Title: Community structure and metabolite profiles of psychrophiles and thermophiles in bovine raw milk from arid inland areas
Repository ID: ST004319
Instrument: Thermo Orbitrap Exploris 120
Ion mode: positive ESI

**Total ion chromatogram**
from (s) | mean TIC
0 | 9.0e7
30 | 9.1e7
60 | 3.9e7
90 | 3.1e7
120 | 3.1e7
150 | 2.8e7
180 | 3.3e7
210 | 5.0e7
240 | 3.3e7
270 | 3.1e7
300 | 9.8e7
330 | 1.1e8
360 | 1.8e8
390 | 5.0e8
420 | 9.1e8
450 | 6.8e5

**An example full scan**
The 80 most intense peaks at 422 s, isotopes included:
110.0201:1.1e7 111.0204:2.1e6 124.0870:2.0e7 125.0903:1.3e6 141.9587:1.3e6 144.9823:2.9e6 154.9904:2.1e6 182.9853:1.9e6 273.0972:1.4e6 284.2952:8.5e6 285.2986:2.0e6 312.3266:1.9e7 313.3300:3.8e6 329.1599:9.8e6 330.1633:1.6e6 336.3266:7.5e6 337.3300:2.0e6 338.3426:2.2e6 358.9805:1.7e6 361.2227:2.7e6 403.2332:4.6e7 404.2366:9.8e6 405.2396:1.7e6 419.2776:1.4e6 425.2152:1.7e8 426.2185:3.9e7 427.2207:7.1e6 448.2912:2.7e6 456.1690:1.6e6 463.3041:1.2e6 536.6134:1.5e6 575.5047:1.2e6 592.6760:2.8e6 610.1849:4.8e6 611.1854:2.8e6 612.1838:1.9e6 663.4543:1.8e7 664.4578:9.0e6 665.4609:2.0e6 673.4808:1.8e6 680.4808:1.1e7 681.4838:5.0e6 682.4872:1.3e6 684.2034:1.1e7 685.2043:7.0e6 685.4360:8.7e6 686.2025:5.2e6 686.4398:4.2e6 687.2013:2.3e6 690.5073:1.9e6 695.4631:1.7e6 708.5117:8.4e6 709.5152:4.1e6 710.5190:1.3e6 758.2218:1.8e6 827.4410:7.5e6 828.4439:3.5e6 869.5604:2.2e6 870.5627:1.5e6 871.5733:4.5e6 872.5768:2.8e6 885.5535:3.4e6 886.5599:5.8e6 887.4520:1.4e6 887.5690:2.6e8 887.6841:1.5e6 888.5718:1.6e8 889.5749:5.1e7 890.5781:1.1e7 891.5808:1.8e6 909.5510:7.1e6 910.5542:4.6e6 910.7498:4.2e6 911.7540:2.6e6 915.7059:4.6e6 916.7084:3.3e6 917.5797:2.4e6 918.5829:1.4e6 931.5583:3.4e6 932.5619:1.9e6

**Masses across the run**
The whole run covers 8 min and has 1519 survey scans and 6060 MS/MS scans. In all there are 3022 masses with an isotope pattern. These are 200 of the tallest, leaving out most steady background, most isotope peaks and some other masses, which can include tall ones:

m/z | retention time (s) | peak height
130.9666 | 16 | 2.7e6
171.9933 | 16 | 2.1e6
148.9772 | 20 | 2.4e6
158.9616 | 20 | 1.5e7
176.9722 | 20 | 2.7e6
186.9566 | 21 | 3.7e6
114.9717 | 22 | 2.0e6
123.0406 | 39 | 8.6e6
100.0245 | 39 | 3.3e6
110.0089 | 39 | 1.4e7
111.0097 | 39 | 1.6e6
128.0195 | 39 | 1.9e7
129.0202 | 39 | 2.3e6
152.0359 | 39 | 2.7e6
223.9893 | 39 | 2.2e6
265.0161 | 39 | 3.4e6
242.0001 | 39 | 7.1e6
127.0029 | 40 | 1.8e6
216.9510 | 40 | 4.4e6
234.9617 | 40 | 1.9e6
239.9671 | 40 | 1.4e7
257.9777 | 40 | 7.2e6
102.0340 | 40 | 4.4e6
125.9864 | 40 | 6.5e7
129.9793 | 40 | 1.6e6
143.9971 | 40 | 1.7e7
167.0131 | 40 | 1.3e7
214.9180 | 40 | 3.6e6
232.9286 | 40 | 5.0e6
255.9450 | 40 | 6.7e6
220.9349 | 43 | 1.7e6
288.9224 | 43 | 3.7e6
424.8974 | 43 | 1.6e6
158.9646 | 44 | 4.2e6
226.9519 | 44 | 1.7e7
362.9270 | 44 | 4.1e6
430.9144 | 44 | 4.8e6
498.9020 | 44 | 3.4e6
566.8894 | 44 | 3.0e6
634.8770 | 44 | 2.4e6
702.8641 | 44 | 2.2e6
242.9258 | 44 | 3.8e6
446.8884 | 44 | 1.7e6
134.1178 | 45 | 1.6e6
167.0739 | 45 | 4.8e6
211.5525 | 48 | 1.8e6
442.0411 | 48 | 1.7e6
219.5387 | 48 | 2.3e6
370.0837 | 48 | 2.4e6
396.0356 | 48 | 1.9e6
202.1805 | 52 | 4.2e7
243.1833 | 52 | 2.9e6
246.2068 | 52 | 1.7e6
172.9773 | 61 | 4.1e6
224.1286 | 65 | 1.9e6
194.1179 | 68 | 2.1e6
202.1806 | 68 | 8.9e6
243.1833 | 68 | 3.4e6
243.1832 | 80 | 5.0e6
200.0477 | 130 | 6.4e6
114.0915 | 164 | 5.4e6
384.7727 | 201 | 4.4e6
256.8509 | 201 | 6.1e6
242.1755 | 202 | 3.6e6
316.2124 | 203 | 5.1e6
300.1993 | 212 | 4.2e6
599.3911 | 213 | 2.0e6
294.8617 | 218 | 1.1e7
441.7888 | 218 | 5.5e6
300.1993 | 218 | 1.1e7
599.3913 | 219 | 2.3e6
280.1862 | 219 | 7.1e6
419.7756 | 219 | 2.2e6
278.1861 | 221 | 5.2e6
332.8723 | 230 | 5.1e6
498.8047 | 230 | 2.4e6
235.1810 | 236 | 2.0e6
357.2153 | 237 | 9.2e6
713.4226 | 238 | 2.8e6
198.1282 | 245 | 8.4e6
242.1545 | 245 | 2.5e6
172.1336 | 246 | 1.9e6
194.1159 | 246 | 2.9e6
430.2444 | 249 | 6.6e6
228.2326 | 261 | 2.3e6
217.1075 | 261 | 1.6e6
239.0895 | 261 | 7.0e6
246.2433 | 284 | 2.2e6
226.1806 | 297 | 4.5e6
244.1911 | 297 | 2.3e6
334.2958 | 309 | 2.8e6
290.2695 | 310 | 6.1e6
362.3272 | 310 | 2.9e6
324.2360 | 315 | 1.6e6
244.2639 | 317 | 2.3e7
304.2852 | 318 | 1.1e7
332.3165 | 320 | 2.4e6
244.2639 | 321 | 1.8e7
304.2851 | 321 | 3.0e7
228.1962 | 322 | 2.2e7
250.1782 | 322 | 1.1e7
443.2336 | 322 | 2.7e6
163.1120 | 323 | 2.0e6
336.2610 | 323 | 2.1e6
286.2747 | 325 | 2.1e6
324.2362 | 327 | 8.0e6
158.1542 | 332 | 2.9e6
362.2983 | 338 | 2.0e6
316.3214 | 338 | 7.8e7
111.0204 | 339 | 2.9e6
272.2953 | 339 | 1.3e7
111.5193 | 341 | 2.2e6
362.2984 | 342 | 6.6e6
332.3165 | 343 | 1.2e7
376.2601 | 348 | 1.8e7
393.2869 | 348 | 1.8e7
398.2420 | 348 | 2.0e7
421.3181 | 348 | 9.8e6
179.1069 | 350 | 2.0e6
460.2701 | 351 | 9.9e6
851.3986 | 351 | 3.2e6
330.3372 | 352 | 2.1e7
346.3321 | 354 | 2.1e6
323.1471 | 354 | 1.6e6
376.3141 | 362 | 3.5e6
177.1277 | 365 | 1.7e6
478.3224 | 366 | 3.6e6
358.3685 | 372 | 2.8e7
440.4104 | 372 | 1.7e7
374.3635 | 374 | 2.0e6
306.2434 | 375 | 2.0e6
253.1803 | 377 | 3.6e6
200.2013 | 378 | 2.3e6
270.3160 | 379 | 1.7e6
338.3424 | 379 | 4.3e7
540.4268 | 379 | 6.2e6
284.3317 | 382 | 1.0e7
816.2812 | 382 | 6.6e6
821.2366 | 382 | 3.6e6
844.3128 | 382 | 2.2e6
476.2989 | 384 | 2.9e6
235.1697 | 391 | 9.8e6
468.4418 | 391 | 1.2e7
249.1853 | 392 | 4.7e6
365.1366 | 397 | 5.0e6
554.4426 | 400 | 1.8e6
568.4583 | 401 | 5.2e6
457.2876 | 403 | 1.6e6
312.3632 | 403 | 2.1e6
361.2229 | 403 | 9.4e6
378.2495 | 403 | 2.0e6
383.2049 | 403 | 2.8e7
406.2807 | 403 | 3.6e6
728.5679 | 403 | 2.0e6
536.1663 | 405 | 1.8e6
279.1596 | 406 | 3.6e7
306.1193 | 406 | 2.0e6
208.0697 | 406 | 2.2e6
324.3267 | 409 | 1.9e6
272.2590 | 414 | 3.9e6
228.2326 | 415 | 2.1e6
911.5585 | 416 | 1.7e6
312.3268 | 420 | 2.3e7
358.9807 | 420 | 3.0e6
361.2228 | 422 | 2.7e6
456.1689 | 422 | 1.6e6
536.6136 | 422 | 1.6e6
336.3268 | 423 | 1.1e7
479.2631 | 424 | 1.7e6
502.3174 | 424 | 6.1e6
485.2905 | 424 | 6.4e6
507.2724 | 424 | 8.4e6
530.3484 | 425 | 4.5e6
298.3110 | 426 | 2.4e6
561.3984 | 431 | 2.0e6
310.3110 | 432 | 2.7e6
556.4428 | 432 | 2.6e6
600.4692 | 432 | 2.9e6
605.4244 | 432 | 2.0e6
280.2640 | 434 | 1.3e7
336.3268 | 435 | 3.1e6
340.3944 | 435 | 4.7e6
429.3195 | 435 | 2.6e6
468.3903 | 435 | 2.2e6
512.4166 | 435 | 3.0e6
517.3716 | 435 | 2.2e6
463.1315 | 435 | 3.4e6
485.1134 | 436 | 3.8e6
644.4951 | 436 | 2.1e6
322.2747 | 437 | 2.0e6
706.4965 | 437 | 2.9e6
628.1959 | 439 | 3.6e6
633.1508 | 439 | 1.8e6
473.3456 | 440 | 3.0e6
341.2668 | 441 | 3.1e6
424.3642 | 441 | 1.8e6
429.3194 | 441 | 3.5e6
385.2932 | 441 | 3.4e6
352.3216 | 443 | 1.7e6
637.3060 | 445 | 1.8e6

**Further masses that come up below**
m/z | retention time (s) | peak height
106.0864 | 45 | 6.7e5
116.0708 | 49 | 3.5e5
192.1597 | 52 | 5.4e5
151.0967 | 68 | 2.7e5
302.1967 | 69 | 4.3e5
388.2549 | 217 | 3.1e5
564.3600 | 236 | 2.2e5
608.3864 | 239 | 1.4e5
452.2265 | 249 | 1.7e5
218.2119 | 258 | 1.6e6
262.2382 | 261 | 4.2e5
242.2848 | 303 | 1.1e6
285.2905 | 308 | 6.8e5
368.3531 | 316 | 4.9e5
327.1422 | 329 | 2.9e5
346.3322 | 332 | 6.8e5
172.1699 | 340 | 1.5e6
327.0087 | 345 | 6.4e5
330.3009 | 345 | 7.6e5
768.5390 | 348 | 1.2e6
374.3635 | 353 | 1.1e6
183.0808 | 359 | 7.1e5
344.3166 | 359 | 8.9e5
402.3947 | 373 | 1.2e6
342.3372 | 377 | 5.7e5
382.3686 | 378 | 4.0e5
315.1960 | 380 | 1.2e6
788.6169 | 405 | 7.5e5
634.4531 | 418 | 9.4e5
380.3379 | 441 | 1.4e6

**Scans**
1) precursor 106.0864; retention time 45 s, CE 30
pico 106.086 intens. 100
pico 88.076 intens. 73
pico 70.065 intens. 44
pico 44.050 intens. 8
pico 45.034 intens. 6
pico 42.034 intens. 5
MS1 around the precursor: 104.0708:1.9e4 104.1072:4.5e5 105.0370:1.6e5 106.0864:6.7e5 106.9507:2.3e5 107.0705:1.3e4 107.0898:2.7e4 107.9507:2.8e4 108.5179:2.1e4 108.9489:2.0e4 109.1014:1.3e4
[M+H]+ of Diethanolamine (C4H11NO2); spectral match. C(CO)NCCO.
Peak formulas, by exact mass:
  42.034: C2H4N+
  44.050: C2H6N+
  45.034: C2H5O+
  70.065: C4H8N+
  88.076: C4H10NO+
  106.086: C4H12NO2+ precursor

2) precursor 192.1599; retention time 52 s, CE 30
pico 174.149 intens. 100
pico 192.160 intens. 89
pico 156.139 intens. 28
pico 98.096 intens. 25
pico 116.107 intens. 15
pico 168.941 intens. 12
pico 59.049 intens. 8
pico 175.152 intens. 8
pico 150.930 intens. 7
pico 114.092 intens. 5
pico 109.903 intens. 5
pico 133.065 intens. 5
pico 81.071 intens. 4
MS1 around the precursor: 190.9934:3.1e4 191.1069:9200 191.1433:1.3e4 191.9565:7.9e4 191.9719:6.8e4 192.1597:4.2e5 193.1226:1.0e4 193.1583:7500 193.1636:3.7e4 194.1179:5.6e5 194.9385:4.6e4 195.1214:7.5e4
[M+H]+ of Triisopropanolamine (C9H21NO3); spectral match. CC(O)CN(CC(C)O)CC(C)O.
Peak formulas, by exact mass:
  59.049: C3H7O+
  81.071: C6H9+
  98.096: C6H12N+
  114.092: C6H12NO+
  116.107: C6H14NO+
  156.139: C9H18NO+
  174.149: C9H20NO2+
  192.160: C9H22NO3+ precursor

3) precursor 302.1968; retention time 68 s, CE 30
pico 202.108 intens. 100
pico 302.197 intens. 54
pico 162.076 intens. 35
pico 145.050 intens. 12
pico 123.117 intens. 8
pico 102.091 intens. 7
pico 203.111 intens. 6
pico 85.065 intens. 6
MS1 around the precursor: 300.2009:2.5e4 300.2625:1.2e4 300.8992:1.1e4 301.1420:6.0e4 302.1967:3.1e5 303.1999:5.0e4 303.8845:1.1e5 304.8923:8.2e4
[M+H]+ of C15H27NO5, probably CC1(C)CC(O)CC(C)(C)N1CCOC(=O)CCC(=O)O. (p = 0.73).
Peak formulas, by exact mass:
  85.065: C5H9O+
  102.091: C5H12NO+
  123.117: C9H15+
  145.050: C6H9O4+ (piece *CCOC(=O)CCC(=O)O)
  162.076: C6H12NO4+
  202.108: C9H16NO4+
  302.197: C15H28NO5+ precursor
Chance of each structure for C15H27NO5 [M+H]+:
  0.73 CC1(C)CC(O)CC(C)(C)N1CCOC(=O)CCC(=O)O
  0.27 none of these

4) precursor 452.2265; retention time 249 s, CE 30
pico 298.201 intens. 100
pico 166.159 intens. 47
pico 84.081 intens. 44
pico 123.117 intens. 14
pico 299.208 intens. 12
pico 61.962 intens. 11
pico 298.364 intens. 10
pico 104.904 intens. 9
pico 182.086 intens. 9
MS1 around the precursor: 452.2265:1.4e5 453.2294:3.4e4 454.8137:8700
Tentatively COC(=O)CCC(=O)OCCN1C(C)(C)CC(OC(=O)CCC(=O)OC)CC1(C)C (C21H35NO8, [M+Na]+). (p = 0.51).
Peak formulas, by exact mass:
  84.081: C5H10N+
  123.117: C9H15+
  166.159: C11H20N+
  298.201: C16H28NO4+
Chance of each structure for C21H35NO8 [M+Na]+:
  0.51 COC(=O)CCC(=O)OCCN1C(C)(C)CC(OC(=O)CCC(=O)OC)CC1(C)C
  0.49 none of these

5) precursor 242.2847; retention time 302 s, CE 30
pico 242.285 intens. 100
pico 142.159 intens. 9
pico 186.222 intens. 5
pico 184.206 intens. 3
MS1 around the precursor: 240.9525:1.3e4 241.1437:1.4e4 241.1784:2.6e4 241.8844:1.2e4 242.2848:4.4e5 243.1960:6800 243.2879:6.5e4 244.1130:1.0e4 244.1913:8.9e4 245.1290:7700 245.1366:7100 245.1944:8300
Tetrabutylammonium, CCCC[N+](CCCC)(CCCC)CCCC; C16H36N, [M]+. No standard was run. (p = 0.95). Likely class: Organonitrogen compounds.
Peak formulas, by exact mass:
  142.159: C9H20N+
  184.206: C12H26N+
  186.222: C12H28N+
  242.285: C16H36N+ precursor
Chance of each structure for C16H36N [M]+:
  0.95 Tetrabutylammonium, CCCC[N+](CCCC)(CCCC)CCCC
  0.05 none of these

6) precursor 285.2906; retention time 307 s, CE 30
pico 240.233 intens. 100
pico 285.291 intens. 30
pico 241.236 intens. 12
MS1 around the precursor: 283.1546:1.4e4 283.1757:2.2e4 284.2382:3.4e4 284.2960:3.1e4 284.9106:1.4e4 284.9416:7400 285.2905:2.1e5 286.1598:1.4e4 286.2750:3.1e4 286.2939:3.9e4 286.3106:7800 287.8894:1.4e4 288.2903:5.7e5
Tentatively N-[3-(Dimethylamino)propyl]dodecanamide, CCCCCCCCCCCC(=O)NCCCN(C)C or a related isomer (C17H36N2O, [M+H]+). (p = 0.52).
Peak formulas, by exact mass:
  240.233: C15H30NO+
  285.291: C17H37N2O+ precursor

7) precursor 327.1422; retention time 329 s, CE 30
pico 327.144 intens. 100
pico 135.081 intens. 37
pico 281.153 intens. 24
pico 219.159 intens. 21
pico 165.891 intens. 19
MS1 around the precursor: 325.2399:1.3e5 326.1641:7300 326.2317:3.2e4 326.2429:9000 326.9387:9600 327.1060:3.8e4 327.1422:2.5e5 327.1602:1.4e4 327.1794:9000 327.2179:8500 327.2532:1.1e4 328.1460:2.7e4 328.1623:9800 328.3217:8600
Tentatively 5-butoxy-3-butoxycarbonyl-3-hydroxy-5-oxopentanoic acid, CCCCOC(=O)CC(O)(CC(=O)O)C(=O)OCCCC or a related isomer (C14H24O7, [M+Na]+). Another ion of the same compound would help confirm this. (p = 0.52).
Peak formulas, by exact mass:
  135.081: C9H11O+
  219.159: C11H23O4+
  327.144: C14H24NaO7+ precursor

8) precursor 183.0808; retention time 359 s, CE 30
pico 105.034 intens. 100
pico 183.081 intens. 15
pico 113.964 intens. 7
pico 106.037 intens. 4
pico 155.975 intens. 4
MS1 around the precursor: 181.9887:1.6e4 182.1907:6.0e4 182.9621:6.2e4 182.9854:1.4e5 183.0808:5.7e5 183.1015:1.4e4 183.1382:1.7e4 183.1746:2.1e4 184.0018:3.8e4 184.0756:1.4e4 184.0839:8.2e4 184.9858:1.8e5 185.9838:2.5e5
Benzophenone, O=C(c1ccccc1)c1ccccc1; C13H10O, [M+H]+. No standard was run. (p = 0.93).
Peak formulas, by exact mass:
  105.034: C7H5O+ benzoyl
  183.081: C13H11O+ precursor
Chance of each structure for C13H10O [M+H]+:
  0.93 Benzophenone, O=C(c1ccccc1)c1ccccc1
  0.07 none of these

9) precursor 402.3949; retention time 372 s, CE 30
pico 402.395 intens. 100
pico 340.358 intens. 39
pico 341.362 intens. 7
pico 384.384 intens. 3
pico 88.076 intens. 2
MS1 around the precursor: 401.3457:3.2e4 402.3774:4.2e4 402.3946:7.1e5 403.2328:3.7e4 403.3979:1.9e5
Tentatively 2-[2-(2-hydroxyethoxy)ethyl-octadecylamino]ethanol, CCCCCCCCCCCCCCCCCCN(CCO)CCOCCO or a related isomer (C24H51NO3, [M+H]+). (p = 0.69). Likely class: Organonitrogen compounds.
Peak formulas, by exact mass:
  88.076: C4H10NO+
  340.358: C22H46NO+
  384.384: C24H50NO2+
  402.395: C24H52NO3+ precursor

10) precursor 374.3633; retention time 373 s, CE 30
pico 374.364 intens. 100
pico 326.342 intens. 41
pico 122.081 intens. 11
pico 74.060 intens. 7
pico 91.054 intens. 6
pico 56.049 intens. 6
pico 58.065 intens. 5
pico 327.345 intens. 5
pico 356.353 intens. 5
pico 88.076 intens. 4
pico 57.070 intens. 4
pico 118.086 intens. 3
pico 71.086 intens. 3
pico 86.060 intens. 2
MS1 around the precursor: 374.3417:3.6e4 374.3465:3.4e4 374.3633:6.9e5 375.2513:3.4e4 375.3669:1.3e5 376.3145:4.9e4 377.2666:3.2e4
Tentatively N,N-bis(2-hydroxyethyl)octadecan-1-amine oxide, CCCCCCCCCCCCCCCCCC[N+]([O-])(CCO)CCO or a related isomer (C22H47NO3, [M+H]+). (p = 0.59).
Peak formulas, by exact mass:
  56.049: C3H6N+
  57.070: C4H9+
  58.065: C3H8N+
  71.086: C5H11+
  74.060: C3H8NO+
  86.060: C4H8NO+
  88.076: C4H10NO+
  91.054: C7H7+
  118.086: C5H12NO2+
  122.081: C4H12NO3+
  326.342: C21H44NO+
  356.353: C22H46NO2+
  374.364: C22H48NO3+ precursor

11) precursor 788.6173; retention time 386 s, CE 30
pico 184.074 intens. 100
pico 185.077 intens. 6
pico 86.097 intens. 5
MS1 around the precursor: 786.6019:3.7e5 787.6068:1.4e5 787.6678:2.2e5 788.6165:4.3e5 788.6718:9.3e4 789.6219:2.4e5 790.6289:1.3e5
Lipid PC 36:1 (C44H86NO8P, [M+H]+); chains and positions are not fixed. (p = 0.95).
Peak formulas, by exact mass:
  86.097: C5H12N+
  184.074: C5H15NO4P+

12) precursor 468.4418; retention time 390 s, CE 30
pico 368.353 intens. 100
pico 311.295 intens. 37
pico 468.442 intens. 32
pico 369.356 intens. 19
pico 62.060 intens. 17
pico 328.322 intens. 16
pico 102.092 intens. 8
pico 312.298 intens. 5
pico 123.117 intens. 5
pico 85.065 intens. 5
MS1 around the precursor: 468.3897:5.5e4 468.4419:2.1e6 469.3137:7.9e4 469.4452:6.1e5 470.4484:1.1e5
Likely CCCCCCCCCCCCCCCCCC(=O)OCCN1C(C)(C)CC(O)CC1(C)C or a close isomer (C29H57NO3, [M+H]+). (p = 0.71). Likely class: Fatty Acyls.
Peak formulas, by exact mass:
  62.060: C2H8NO+
  85.065: C5H9O+
  102.092: C5H12NO+
  123.117: C9H15+
  311.295: C20H39O2+
  328.322: C20H42NO2+
  368.353: C23H46NO2+
  468.442: C29H58NO3+ precursor

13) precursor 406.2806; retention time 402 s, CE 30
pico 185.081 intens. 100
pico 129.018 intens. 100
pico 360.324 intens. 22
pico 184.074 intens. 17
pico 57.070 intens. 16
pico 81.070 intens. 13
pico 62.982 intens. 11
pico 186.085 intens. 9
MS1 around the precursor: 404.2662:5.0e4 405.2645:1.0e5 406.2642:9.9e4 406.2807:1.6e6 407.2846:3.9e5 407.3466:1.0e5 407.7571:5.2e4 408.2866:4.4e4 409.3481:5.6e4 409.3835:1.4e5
Tentatively CCCCCCOC(=O)C(O)(CC(=O)OCCCC)CC(=O)OCCCC or a related isomer (C20H36O7, [M+NH4]+). (p = 0.52).
Peak formulas, by exact mass:
  57.070: C4H9+
  81.070: C6H9+
  129.018: C5H5O4+
  185.081: C9H13O4+
Chance of each structure for C20H36O7 [M+NH4]+:
  0.41 CCCCCCOC(=O)C(O)(CC(=O)OCCCC)CC(=O)OCCCC
  0.07 CCCCCCOC(=O)CC(O)(CC(=O)OCCCC)C(=O)OCCCC (in silico)
  0.52 none of these

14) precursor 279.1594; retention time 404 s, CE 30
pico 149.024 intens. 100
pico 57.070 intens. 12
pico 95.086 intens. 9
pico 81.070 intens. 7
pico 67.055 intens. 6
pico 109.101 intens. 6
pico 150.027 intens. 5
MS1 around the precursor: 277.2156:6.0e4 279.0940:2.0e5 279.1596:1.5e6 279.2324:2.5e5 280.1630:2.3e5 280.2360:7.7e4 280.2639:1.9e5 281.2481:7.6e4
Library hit: Dibutyl phthalate; C16H22O4; [M+H]+; CCCCOC(=O)c1ccccc1C(=O)OCCCC. The isomer Diisobutyl phthalate (CC(C)COC(=O)c1ccccc1C(=O)OCC(C)C) fits about as well.
Peak formulas, by exact mass:
  57.070: C4H9+
  67.055: C5H7+
  81.070: C6H9+
  95.086: C7H11+
  109.101: C8H13+
  149.024: C8H5O3+

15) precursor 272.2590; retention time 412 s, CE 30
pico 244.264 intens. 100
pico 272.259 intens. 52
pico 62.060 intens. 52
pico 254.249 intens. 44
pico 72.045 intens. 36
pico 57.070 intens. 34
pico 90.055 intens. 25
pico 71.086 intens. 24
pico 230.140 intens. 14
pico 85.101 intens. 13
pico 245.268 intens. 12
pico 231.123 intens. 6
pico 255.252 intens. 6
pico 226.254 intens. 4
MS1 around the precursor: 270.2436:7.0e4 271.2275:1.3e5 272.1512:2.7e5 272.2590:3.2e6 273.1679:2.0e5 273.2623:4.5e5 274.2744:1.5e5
Level 3: NAE 14:0 | C16H33NO2 | [M+H]+.
Peak formulas, by exact mass:
  57.070: C4H9+
  62.060: C2H8NO+
  71.086: C5H11+
  72.045: C3H6NO+
  85.101: C6H13+
  90.055: C3H8NO2+
  226.254: C15H32N+
  244.264: C15H34NO+
  254.249: C16H32NO+
  272.259: C16H34NO2+ precursor

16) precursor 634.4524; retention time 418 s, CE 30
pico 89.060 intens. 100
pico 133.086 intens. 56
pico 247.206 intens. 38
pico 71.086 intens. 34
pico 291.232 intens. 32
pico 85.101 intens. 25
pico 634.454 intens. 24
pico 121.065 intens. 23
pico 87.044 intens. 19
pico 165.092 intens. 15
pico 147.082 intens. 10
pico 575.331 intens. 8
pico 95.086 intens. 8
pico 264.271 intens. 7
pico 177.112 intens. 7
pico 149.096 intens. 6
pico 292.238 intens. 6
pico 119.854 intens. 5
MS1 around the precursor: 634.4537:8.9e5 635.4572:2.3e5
C33H60O10, [M+NH4]+: Nonoxynol-9 or an isomer (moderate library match). CCCCCCCCCc1ccc(OCCOCCOCCOCCOCCOCCOCCOCCOCCO)cc1.
Peak formulas, by exact mass:
  71.086: C5H11+
  85.101: C6H13+
  87.044: C4H7O2+
  89.060: C4H9O2+
  121.065: C8H9O+
  133.086: C6H13O3+
  147.082: C10H11O+
  149.096: C10H13O+
  165.092: C10H13O2+
  177.112: C8H17O4+
  247.206: C17H27O+
  291.232: C19H31O2+
  634.454: C33H64NO10+ precursor

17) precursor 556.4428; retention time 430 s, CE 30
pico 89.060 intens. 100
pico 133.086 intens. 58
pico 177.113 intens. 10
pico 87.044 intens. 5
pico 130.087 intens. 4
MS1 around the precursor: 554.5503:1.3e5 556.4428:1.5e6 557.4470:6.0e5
Likely Octaethylene glycol monododecyl ether, CCCCCCCCCCCCOCCOCCOCCOCCOCCOCCOCCOCCO or a close isomer (C28H58O9, [M+NH4]+). (p = 0.70). Likely class: Organooxygen compounds.
Peak formulas, by exact mass:
  87.044: C4H7O2+
  89.060: C4H9O2+
  133.086: C6H13O3+
  177.113: C8H17O4+

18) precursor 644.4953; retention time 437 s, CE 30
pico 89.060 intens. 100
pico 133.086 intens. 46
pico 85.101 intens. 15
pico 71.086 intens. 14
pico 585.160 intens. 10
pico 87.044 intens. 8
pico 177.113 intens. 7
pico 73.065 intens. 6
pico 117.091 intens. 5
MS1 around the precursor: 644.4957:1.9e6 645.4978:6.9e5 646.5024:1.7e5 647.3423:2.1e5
Tentatively CCCCCCCCCCCCOCCOCCOCCOCCOCCOCCOCCOCCOCCOCCO or a related isomer (C32H66O11, [M+NH4]+). (p = 0.51).
Peak formulas, by exact mass:
  71.086: C5H11+
  73.065: C4H9O+
  85.101: C6H13+
  87.044: C4H7O2+
  89.060: C4H9O2+
  117.091: C6H13O2+
  133.086: C6H13O3+
  177.113: C8H17O4+

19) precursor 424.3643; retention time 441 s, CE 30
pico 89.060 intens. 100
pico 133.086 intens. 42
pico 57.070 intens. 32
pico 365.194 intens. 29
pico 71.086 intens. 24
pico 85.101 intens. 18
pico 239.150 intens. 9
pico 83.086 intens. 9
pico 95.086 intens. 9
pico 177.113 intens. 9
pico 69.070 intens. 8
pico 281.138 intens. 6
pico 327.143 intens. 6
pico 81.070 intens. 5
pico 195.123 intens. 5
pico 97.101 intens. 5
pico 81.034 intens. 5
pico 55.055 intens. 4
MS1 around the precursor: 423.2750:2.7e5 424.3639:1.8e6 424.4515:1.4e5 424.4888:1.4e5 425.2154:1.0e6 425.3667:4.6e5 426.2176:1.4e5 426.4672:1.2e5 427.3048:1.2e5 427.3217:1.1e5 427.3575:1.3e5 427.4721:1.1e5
Tentatively Laureth-5, CCCCCCCCCCCCOCCOCCOCCOCCOCCO or a related isomer (C22H46O6, [M+NH4]+). (p = 0.66).
Peak formulas, by exact mass:
  55.055: C4H7+
  57.070: C4H9+
  69.070: C5H9+
  71.086: C5H11+
  81.034: C5H5O+
  81.070: C6H9+
  83.086: C6H11+
  85.101: C6H13+
  95.086: C7H11+
  97.101: C7H13+
  195.123: C8H19O5+
  239.150: C10H23O6+

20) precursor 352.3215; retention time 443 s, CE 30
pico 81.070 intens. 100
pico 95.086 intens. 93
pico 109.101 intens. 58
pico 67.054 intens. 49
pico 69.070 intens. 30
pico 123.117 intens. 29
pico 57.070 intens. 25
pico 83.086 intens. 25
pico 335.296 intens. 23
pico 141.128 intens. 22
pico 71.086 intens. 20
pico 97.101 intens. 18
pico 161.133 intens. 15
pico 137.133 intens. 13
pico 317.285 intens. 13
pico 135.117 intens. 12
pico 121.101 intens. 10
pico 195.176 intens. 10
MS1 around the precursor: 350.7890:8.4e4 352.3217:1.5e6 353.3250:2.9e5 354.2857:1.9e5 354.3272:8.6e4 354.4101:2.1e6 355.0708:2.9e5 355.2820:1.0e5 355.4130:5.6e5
Tentatively the lipid FA 22:3 (C22H38O2, [M+NH4]+). (p = 0.50).
Peak formulas, by exact mass:
  57.070: C4H9+
  67.054: C5H7+
  69.070: C5H9+
  71.086: C5H11+
  81.070: C6H9+
  83.086: C6H11+
  95.086: C7H11+
  97.101: C7H13+
  109.101: C8H13+
  121.101: C9H13+
  123.117: C9H15+
  135.117: C10H15+
  137.133: C10H17+
  141.128: C9H17O+
  161.133: C12H17+
  195.176: C13H23O+
  317.285: C22H37O+

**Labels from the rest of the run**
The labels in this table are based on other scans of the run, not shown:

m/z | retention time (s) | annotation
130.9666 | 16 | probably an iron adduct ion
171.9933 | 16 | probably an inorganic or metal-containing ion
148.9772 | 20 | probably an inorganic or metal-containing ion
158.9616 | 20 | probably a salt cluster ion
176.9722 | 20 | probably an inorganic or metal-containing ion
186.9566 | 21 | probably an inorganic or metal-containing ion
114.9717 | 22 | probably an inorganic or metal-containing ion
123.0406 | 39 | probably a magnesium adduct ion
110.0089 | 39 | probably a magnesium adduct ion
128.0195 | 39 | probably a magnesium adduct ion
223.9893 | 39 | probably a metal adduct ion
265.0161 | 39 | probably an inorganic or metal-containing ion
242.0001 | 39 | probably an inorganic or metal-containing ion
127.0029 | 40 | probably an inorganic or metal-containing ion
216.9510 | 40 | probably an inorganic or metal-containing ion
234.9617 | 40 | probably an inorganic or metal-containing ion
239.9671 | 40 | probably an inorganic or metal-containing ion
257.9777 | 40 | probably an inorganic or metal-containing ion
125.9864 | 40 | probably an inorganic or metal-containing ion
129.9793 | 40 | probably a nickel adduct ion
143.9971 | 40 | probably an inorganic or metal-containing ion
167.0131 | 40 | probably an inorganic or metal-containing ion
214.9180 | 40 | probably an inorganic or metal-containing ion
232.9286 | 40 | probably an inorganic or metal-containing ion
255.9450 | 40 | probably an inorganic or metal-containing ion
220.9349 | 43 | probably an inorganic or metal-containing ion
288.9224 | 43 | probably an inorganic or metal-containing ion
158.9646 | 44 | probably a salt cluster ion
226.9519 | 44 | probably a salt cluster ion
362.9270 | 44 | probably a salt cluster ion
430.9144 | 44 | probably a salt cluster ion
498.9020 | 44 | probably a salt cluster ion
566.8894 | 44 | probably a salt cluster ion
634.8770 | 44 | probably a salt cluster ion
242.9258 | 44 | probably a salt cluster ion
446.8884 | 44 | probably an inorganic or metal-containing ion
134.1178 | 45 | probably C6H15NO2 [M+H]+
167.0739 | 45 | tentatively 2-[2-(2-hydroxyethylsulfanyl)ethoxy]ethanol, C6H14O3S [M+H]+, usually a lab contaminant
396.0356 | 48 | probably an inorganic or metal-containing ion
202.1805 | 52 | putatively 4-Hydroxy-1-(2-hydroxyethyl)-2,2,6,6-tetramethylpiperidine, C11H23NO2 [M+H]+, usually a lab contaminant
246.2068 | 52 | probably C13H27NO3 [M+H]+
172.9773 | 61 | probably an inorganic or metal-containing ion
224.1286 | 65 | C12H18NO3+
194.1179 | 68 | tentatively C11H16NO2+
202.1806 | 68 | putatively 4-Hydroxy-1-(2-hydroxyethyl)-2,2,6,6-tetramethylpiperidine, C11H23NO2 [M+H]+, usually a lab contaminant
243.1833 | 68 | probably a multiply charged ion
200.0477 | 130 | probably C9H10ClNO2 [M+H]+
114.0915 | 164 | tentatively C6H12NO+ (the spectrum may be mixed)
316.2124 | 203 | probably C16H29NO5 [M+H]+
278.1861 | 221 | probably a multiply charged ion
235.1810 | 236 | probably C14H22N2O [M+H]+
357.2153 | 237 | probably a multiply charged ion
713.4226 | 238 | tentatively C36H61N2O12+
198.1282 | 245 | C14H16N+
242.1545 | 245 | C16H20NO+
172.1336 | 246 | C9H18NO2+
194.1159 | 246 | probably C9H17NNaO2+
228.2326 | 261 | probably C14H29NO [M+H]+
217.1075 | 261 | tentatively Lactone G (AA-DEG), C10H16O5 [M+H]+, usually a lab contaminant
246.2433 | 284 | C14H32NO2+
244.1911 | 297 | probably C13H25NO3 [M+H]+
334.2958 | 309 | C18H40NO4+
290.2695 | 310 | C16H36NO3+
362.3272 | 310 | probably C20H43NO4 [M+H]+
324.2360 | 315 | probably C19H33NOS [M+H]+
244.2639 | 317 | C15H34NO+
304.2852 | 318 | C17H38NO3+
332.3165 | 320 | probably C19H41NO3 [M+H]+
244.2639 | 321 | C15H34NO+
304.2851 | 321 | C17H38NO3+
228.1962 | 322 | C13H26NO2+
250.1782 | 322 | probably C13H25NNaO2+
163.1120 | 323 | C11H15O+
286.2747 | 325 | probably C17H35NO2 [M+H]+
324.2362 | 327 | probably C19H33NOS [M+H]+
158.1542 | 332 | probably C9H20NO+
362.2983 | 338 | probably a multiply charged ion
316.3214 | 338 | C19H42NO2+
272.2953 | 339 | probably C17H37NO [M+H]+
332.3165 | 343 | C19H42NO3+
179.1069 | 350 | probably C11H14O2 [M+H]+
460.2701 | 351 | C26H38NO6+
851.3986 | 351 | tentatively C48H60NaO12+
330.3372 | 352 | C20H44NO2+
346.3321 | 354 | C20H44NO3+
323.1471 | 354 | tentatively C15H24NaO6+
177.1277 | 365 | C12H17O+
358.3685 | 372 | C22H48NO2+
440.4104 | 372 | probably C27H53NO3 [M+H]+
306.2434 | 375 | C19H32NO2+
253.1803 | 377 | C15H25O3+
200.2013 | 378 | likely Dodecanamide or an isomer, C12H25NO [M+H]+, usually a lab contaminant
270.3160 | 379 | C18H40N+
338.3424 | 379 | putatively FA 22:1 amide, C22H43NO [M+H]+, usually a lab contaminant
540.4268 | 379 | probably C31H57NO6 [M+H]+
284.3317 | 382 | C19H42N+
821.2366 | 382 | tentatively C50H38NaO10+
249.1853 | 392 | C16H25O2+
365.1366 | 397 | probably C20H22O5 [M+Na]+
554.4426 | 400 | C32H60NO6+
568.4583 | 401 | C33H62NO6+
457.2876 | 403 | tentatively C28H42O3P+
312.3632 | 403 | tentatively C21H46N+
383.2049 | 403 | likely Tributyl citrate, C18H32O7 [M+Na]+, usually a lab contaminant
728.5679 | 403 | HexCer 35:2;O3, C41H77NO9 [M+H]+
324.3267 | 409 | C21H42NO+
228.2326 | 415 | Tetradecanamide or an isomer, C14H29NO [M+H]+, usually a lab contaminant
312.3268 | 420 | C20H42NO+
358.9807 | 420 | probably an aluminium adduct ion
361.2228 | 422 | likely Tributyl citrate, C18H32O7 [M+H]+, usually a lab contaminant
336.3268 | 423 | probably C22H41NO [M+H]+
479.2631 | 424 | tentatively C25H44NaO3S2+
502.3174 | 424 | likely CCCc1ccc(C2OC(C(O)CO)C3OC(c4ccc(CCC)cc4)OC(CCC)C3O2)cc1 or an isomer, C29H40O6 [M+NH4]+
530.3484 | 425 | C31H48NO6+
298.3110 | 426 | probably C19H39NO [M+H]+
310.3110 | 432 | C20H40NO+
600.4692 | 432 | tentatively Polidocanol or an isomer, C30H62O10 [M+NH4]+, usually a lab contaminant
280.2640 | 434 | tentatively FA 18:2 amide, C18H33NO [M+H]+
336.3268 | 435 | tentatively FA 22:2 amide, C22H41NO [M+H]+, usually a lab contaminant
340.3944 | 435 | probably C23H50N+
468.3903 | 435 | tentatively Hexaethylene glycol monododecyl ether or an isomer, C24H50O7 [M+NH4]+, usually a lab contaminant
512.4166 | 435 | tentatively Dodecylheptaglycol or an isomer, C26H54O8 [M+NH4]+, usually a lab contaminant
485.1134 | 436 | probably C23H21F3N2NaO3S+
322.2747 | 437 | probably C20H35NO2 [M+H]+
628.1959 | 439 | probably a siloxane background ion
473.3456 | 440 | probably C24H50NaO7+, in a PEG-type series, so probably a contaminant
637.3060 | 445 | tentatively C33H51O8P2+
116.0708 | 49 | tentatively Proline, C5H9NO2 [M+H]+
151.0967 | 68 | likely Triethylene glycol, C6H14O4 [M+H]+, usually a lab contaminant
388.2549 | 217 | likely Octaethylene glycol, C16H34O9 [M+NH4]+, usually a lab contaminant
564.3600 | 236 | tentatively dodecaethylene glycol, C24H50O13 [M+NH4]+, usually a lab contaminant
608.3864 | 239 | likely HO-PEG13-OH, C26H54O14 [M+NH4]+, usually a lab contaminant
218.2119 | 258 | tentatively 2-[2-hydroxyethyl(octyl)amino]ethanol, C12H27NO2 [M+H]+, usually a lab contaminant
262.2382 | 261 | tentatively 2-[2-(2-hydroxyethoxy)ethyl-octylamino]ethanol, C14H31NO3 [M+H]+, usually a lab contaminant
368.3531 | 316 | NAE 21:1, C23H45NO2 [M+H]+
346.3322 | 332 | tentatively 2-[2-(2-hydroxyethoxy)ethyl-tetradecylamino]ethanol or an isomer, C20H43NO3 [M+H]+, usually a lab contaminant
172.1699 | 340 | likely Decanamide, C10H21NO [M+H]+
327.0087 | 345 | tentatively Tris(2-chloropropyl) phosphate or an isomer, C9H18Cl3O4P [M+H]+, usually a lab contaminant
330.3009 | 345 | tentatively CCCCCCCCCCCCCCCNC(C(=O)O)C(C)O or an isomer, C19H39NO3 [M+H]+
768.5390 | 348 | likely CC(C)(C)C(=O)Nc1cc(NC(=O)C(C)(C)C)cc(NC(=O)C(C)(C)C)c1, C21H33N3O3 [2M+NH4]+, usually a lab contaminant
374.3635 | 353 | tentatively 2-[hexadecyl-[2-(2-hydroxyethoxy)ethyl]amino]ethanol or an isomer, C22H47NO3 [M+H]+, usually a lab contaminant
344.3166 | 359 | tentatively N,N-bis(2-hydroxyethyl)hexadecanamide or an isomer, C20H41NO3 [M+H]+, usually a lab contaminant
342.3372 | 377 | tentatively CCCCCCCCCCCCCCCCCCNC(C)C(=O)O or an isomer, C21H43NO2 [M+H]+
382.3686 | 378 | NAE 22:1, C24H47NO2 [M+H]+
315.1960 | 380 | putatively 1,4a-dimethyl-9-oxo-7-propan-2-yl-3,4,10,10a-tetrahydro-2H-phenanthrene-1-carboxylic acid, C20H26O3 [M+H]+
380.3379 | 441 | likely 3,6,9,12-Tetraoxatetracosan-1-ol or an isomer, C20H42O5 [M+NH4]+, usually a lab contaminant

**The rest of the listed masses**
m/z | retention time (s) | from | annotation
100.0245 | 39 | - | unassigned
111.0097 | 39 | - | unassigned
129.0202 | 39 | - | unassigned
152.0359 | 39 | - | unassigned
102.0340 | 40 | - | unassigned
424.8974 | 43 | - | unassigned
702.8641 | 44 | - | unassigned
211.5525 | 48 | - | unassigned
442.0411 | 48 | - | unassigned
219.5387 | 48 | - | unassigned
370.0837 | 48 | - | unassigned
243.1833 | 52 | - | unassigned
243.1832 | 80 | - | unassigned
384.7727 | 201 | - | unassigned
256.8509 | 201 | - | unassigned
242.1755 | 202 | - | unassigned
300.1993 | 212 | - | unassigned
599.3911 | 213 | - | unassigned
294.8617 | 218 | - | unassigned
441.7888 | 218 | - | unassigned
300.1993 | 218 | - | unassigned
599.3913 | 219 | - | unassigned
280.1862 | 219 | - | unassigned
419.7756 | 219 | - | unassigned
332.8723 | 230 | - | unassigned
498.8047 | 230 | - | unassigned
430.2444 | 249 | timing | probably [M+H]+ of the molecule that gives 452.2265 (C21H35NO8), usually a lab contaminant
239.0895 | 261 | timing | probably [M+Na]+ of the molecule that gives 217.1075 (tentatively Lactone G (AA-DEG)), usually a lab contaminant
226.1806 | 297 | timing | probably [M+H-H2O]+ of the molecule that gives 244.1911 (C13H25NO3)
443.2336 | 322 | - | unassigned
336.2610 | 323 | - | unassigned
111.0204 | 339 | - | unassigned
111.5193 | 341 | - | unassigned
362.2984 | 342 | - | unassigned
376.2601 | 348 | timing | probably [M+H]+ of the molecule that gives 768.5390 (C21H33N3O3), usually a lab contaminant
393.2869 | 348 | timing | probably [M+NH4]+ of the molecule that gives 768.5390 (C21H33N3O3), usually a lab contaminant
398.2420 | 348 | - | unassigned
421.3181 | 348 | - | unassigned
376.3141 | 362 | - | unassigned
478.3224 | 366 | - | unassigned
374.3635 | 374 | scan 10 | tentatively N,N-bis(2-hydroxyethyl)octadecan-1-amine oxide or an isomer, C22H47NO3 [M+H]+, usually a lab contaminant
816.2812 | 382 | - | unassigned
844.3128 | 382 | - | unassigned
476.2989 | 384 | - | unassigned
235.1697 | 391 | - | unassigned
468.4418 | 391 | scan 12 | likely CCCCCCCCCCCCCCCCCC(=O)OCCN1C(C)(C)CC(O)CC1(C)C or an isomer, C29H57NO3 [M+H]+, usually a lab contaminant
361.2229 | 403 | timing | probably [M+H]+ of the molecule that gives 383.2049 (likely Tributyl citrate), usually a lab contaminant
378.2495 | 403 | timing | probably [M+NH4]+ of the molecule that gives 383.2049 (likely Tributyl citrate), usually a lab contaminant
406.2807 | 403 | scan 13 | tentatively CCCCCCOC(=O)C(O)(CC(=O)OCCCC)CC(=O)OCCCC or an isomer, C20H36O7 [M+NH4]+, usually a lab contaminant
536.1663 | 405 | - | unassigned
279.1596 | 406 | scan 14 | putatively Dibutyl phthalate or an isomer, C16H22O4 [M+H]+, usually a lab contaminant
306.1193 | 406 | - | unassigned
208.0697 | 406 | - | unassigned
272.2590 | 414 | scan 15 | NAE 14:0, C16H33NO2 [M+H]+
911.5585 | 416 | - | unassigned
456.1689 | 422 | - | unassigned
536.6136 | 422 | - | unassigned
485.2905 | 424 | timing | probably [M+H]+ of the molecule that gives 502.3174 (C29H40O6)
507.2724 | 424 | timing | probably [M+Na]+ of the molecule that gives 502.3174 (C29H40O6)
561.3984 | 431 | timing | probably [M+Na]+ of the molecule that gives 556.4428 (likely Octaethylene glycol monododecyl ether or an isomer), usually a lab contaminant
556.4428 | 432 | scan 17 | likely Octaethylene glycol monododecyl ether or an isomer, C28H58O9 [M+NH4]+, usually a lab contaminant
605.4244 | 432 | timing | probably [M+Na]+ of the molecule that gives 600.4692 (tentatively Polidocanol or an isomer), usually a lab contaminant
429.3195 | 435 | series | likely an ethoxylated polymer, one of a series 44.026 Da apart in neutral mass
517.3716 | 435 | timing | probably [M+Na]+ of the molecule that gives 512.4166 (tentatively Dodecylheptaglycol or an isomer), usually a lab contaminant
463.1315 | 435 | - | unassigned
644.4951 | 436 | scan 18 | tentatively CCCCCCCCCCCCOCCOCCOCCOCCOCCOCCOCCOCCOCCOCCO or an isomer, C32H66O11 [M+NH4]+, usually a lab contaminant
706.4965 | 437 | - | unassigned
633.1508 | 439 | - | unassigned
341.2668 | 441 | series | likely an ethoxylated polymer, one of a series 44.026 Da apart in neutral mass
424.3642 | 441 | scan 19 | tentatively Laureth-5 or an isomer, C22H46O6 [M+NH4]+, usually a lab contaminant
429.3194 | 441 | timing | probably [M+Na]+ of the molecule that gives 424.3642 (tentatively Laureth-5 or an isomer), usually a lab contaminant
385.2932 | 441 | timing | probably [M+Na]+ of the molecule that gives 380.3379 (likely 3,6,9,12-Tetraoxatetracosan-1-ol or an isomer), usually a lab contaminant
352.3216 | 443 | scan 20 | tentatively FA 22:3, C22H38O2 [M+NH4]+
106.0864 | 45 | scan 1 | putatively Diethanolamine, C4H11NO2 [M+H]+, usually a lab contaminant
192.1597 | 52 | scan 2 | putatively Triisopropanolamine, C9H21NO3 [M+H]+, usually a lab contaminant
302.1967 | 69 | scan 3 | likely CC1(C)CC(O)CC(C)(C)N1CCOC(=O)CCC(=O)O, C15H27NO5 [M+H]+, usually a lab contaminant
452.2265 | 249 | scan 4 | tentatively COC(=O)CCC(=O)OCCN1C(C)(C)CC(OC(=O)CCC(=O)OC)CC1(C)C, C21H35NO8 [M+Na]+, usually a lab contaminant
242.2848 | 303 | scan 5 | Tetrabutylammonium, C16H36N [M]+, usually a lab contaminant
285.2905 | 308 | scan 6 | tentatively N-[3-(Dimethylamino)propyl]dodecanamide or an isomer, C17H36N2O [M+H]+, usually a lab contaminant
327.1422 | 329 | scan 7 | tentatively 5-butoxy-3-butoxycarbonyl-3-hydroxy-5-oxopentanoic acid or an isomer, C14H24O7 [M+Na]+
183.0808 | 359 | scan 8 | Benzophenone, C13H10O [M+H]+, usually a lab contaminant
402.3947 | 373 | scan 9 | tentatively 2-[2-(2-hydroxyethoxy)ethyl-octadecylamino]ethanol or an isomer, C24H51NO3 [M+H]+, usually a lab contaminant
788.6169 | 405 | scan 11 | PC 36:1, C44H86NO8P [M+H]+
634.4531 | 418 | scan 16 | tentatively Nonoxynol-9 or an isomer, C33H60O10 [M+NH4]+, usually a lab contaminant

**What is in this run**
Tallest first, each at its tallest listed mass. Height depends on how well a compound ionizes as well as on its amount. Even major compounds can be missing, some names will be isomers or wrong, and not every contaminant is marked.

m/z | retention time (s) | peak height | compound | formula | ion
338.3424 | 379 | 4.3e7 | putatively FA 22:1 amide, usually a lab contaminant | C22H43NO | [M+H]+
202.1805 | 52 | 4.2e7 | putatively 4-Hydroxy-1-(2-hydroxyethyl)-2,2,6,6-tetramethylpiperidine, usually a lab contaminant | C11H23NO2 | [M+H]+
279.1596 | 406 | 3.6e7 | putatively Dibutyl phthalate or an isomer, usually a lab contaminant | C16H22O4 | [M+H]+
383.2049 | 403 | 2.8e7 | likely Tributyl citrate, usually a lab contaminant | C18H32O7 | [M+Na]+
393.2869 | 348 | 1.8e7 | likely CC(C)(C)C(=O)Nc1cc(NC(=O)C(C)(C)C)cc(NC(=O)C(C)(C)C)c1, usually a lab contaminant | C21H33N3O3 | probably [M+NH4]+
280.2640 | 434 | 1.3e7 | tentatively FA 18:2 amide | C18H33NO | [M+H]+
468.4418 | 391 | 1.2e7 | likely CCCCCCCCCCCCCCCCCC(=O)OCCN1C(C)(C)CC(O)CC1(C)C or an isomer, usually a lab contaminant | C29H57NO3 | [M+H]+
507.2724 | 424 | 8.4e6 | likely CCCc1ccc(C2OC(C(O)CO)C3OC(c4ccc(CCC)cc4)OC(CCC)C3O2)cc1 or an isomer | C29H40O6 | probably [M+Na]+
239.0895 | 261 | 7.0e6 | tentatively Lactone G (AA-DEG), usually a lab contaminant | C10H16O5 | probably [M+Na]+
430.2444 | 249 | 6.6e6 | tentatively COC(=O)CCC(=O)OCCN1C(C)(C)CC(OC(=O)CCC(=O)OC)CC1(C)C, usually a lab contaminant | C21H35NO8 | probably [M+H]+
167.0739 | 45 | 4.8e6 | tentatively 2-[2-(2-hydroxyethylsulfanyl)ethoxy]ethanol, usually a lab contaminant | C6H14O3S | [M+H]+
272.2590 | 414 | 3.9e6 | NAE 14:0 | C16H33NO2 | [M+H]+
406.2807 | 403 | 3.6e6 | tentatively CCCCCCOC(=O)C(O)(CC(=O)OCCCC)CC(=O)OCCCC or an isomer, usually a lab contaminant | C20H36O7 | [M+NH4]+
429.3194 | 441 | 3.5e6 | tentatively Laureth-5 or an isomer, usually a lab contaminant | C22H46O6 | probably [M+Na]+
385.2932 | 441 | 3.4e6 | likely 3,6,9,12-Tetraoxatetracosan-1-ol or an isomer, usually a lab contaminant | C20H42O5 | probably [M+Na]+
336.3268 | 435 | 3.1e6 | tentatively FA 22:2 amide, usually a lab contaminant | C22H41NO | [M+H]+
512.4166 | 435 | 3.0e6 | tentatively Dodecylheptaglycol or an isomer, usually a lab contaminant | C26H54O8 | [M+NH4]+
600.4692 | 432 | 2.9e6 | tentatively Polidocanol or an isomer, usually a lab contaminant | C30H62O10 | [M+NH4]+
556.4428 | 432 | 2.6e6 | likely Octaethylene glycol monododecyl ether or an isomer, usually a lab contaminant | C28H58O9 | [M+NH4]+
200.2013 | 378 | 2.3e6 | likely Dodecanamide or an isomer, usually a lab contaminant | C12H25NO | [M+H]+
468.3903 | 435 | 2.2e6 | tentatively Hexaethylene glycol monododecyl ether or an isomer, usually a lab contaminant | C24H50O7 | [M+NH4]+
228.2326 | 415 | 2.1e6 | Tetradecanamide or an isomer, usually a lab contaminant | C14H29NO | [M+H]+
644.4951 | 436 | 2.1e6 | tentatively CCCCCCCCCCCCOCCOCCOCCOCCOCCOCCOCCOCCOCCOCCO or an isomer, usually a lab contaminant | C32H66O11 | [M+NH4]+
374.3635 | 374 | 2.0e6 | tentatively N,N-bis(2-hydroxyethyl)octadecan-1-amine oxide or an isomer, usually a lab contaminant | C22H47NO3 | [M+H]+
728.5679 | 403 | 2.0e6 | HexCer 35:2;O3 | C41H77NO9 | [M+H]+
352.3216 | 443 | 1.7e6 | tentatively FA 22:3 | C22H38O2 | [M+NH4]+
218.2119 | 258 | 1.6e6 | tentatively 2-[2-hydroxyethyl(octyl)amino]ethanol, usually a lab contaminant | C12H27NO2 | [M+H]+
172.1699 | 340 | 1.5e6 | likely Decanamide | C10H21NO | [M+H]+
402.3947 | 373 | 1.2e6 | tentatively 2-[2-(2-hydroxyethoxy)ethyl-octadecylamino]ethanol or an isomer, usually a lab contaminant | C24H51NO3 | [M+H]+
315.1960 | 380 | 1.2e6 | putatively 1,4a-dimethyl-9-oxo-7-propan-2-yl-3,4,10,10a-tetrahydro-2H-phenanthrene-1-carboxylic acid | C20H26O3 | [M+H]+
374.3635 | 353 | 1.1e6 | tentatively 2-[hexadecyl-[2-(2-hydroxyethoxy)ethyl]amino]ethanol or an isomer, usually a lab contaminant | C22H47NO3 | [M+H]+
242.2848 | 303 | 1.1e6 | Tetrabutylammonium, usually a lab contaminant | C16H36N | [M]+
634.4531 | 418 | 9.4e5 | tentatively Nonoxynol-9 or an isomer, usually a lab contaminant | C33H60O10 | [M+NH4]+
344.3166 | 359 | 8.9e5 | tentatively N,N-bis(2-hydroxyethyl)hexadecanamide or an isomer, usually a lab contaminant | C20H41NO3 | [M+H]+
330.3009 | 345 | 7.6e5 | tentatively CCCCCCCCCCCCCCCNC(C(=O)O)C(C)O or an isomer | C19H39NO3 | [M+H]+
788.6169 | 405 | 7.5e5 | PC 36:1 | C44H86NO8P | [M+H]+
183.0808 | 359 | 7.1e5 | Benzophenone, usually a lab contaminant | C13H10O | [M+H]+
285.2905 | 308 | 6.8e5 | tentatively N-[3-(Dimethylamino)propyl]dodecanamide or an isomer, usually a lab contaminant | C17H36N2O | [M+H]+
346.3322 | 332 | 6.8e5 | tentatively 2-[2-(2-hydroxyethoxy)ethyl-tetradecylamino]ethanol or an isomer, usually a lab contaminant | C20H43NO3 | [M+H]+
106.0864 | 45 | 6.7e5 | putatively Diethanolamine, usually a lab contaminant | C4H11NO2 | [M+H]+
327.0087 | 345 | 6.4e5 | tentatively Tris(2-chloropropyl) phosphate or an isomer, usually a lab contaminant | C9H18Cl3O4P | [M+H]+
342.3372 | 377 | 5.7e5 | tentatively CCCCCCCCCCCCCCCCCCNC(C)C(=O)O or an isomer | C21H43NO2 | [M+H]+
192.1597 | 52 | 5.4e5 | putatively Triisopropanolamine, usually a lab contaminant | C9H21NO3 | [M+H]+
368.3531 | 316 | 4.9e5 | NAE 21:1 | C23H45NO2 | [M+H]+
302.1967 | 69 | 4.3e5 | likely CC1(C)CC(O)CC(C)(C)N1CCOC(=O)CCC(=O)O, usually a lab contaminant | C15H27NO5 | [M+H]+
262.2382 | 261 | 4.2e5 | tentatively 2-[2-(2-hydroxyethoxy)ethyl-octylamino]ethanol, usually a lab contaminant | C14H31NO3 | [M+H]+
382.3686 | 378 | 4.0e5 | NAE 22:1 | C24H47NO2 | [M+H]+
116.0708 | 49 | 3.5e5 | tentatively Proline | C5H9NO2 | [M+H]+
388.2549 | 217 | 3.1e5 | likely Octaethylene glycol, usually a lab contaminant | C16H34O9 | [M+NH4]+
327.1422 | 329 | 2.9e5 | tentatively 5-butoxy-3-butoxycarbonyl-3-hydroxy-5-oxopentanoic acid or an isomer | C14H24O7 | [M+Na]+
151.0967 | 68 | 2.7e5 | likely Triethylene glycol, usually a lab contaminant | C6H14O4 | [M+H]+
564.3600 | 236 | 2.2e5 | tentatively dodecaethylene glycol, usually a lab contaminant | C24H50O13 | [M+NH4]+
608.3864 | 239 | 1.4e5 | likely HO-PEG13-OH, usually a lab contaminant | C26H54O14 | [M+NH4]+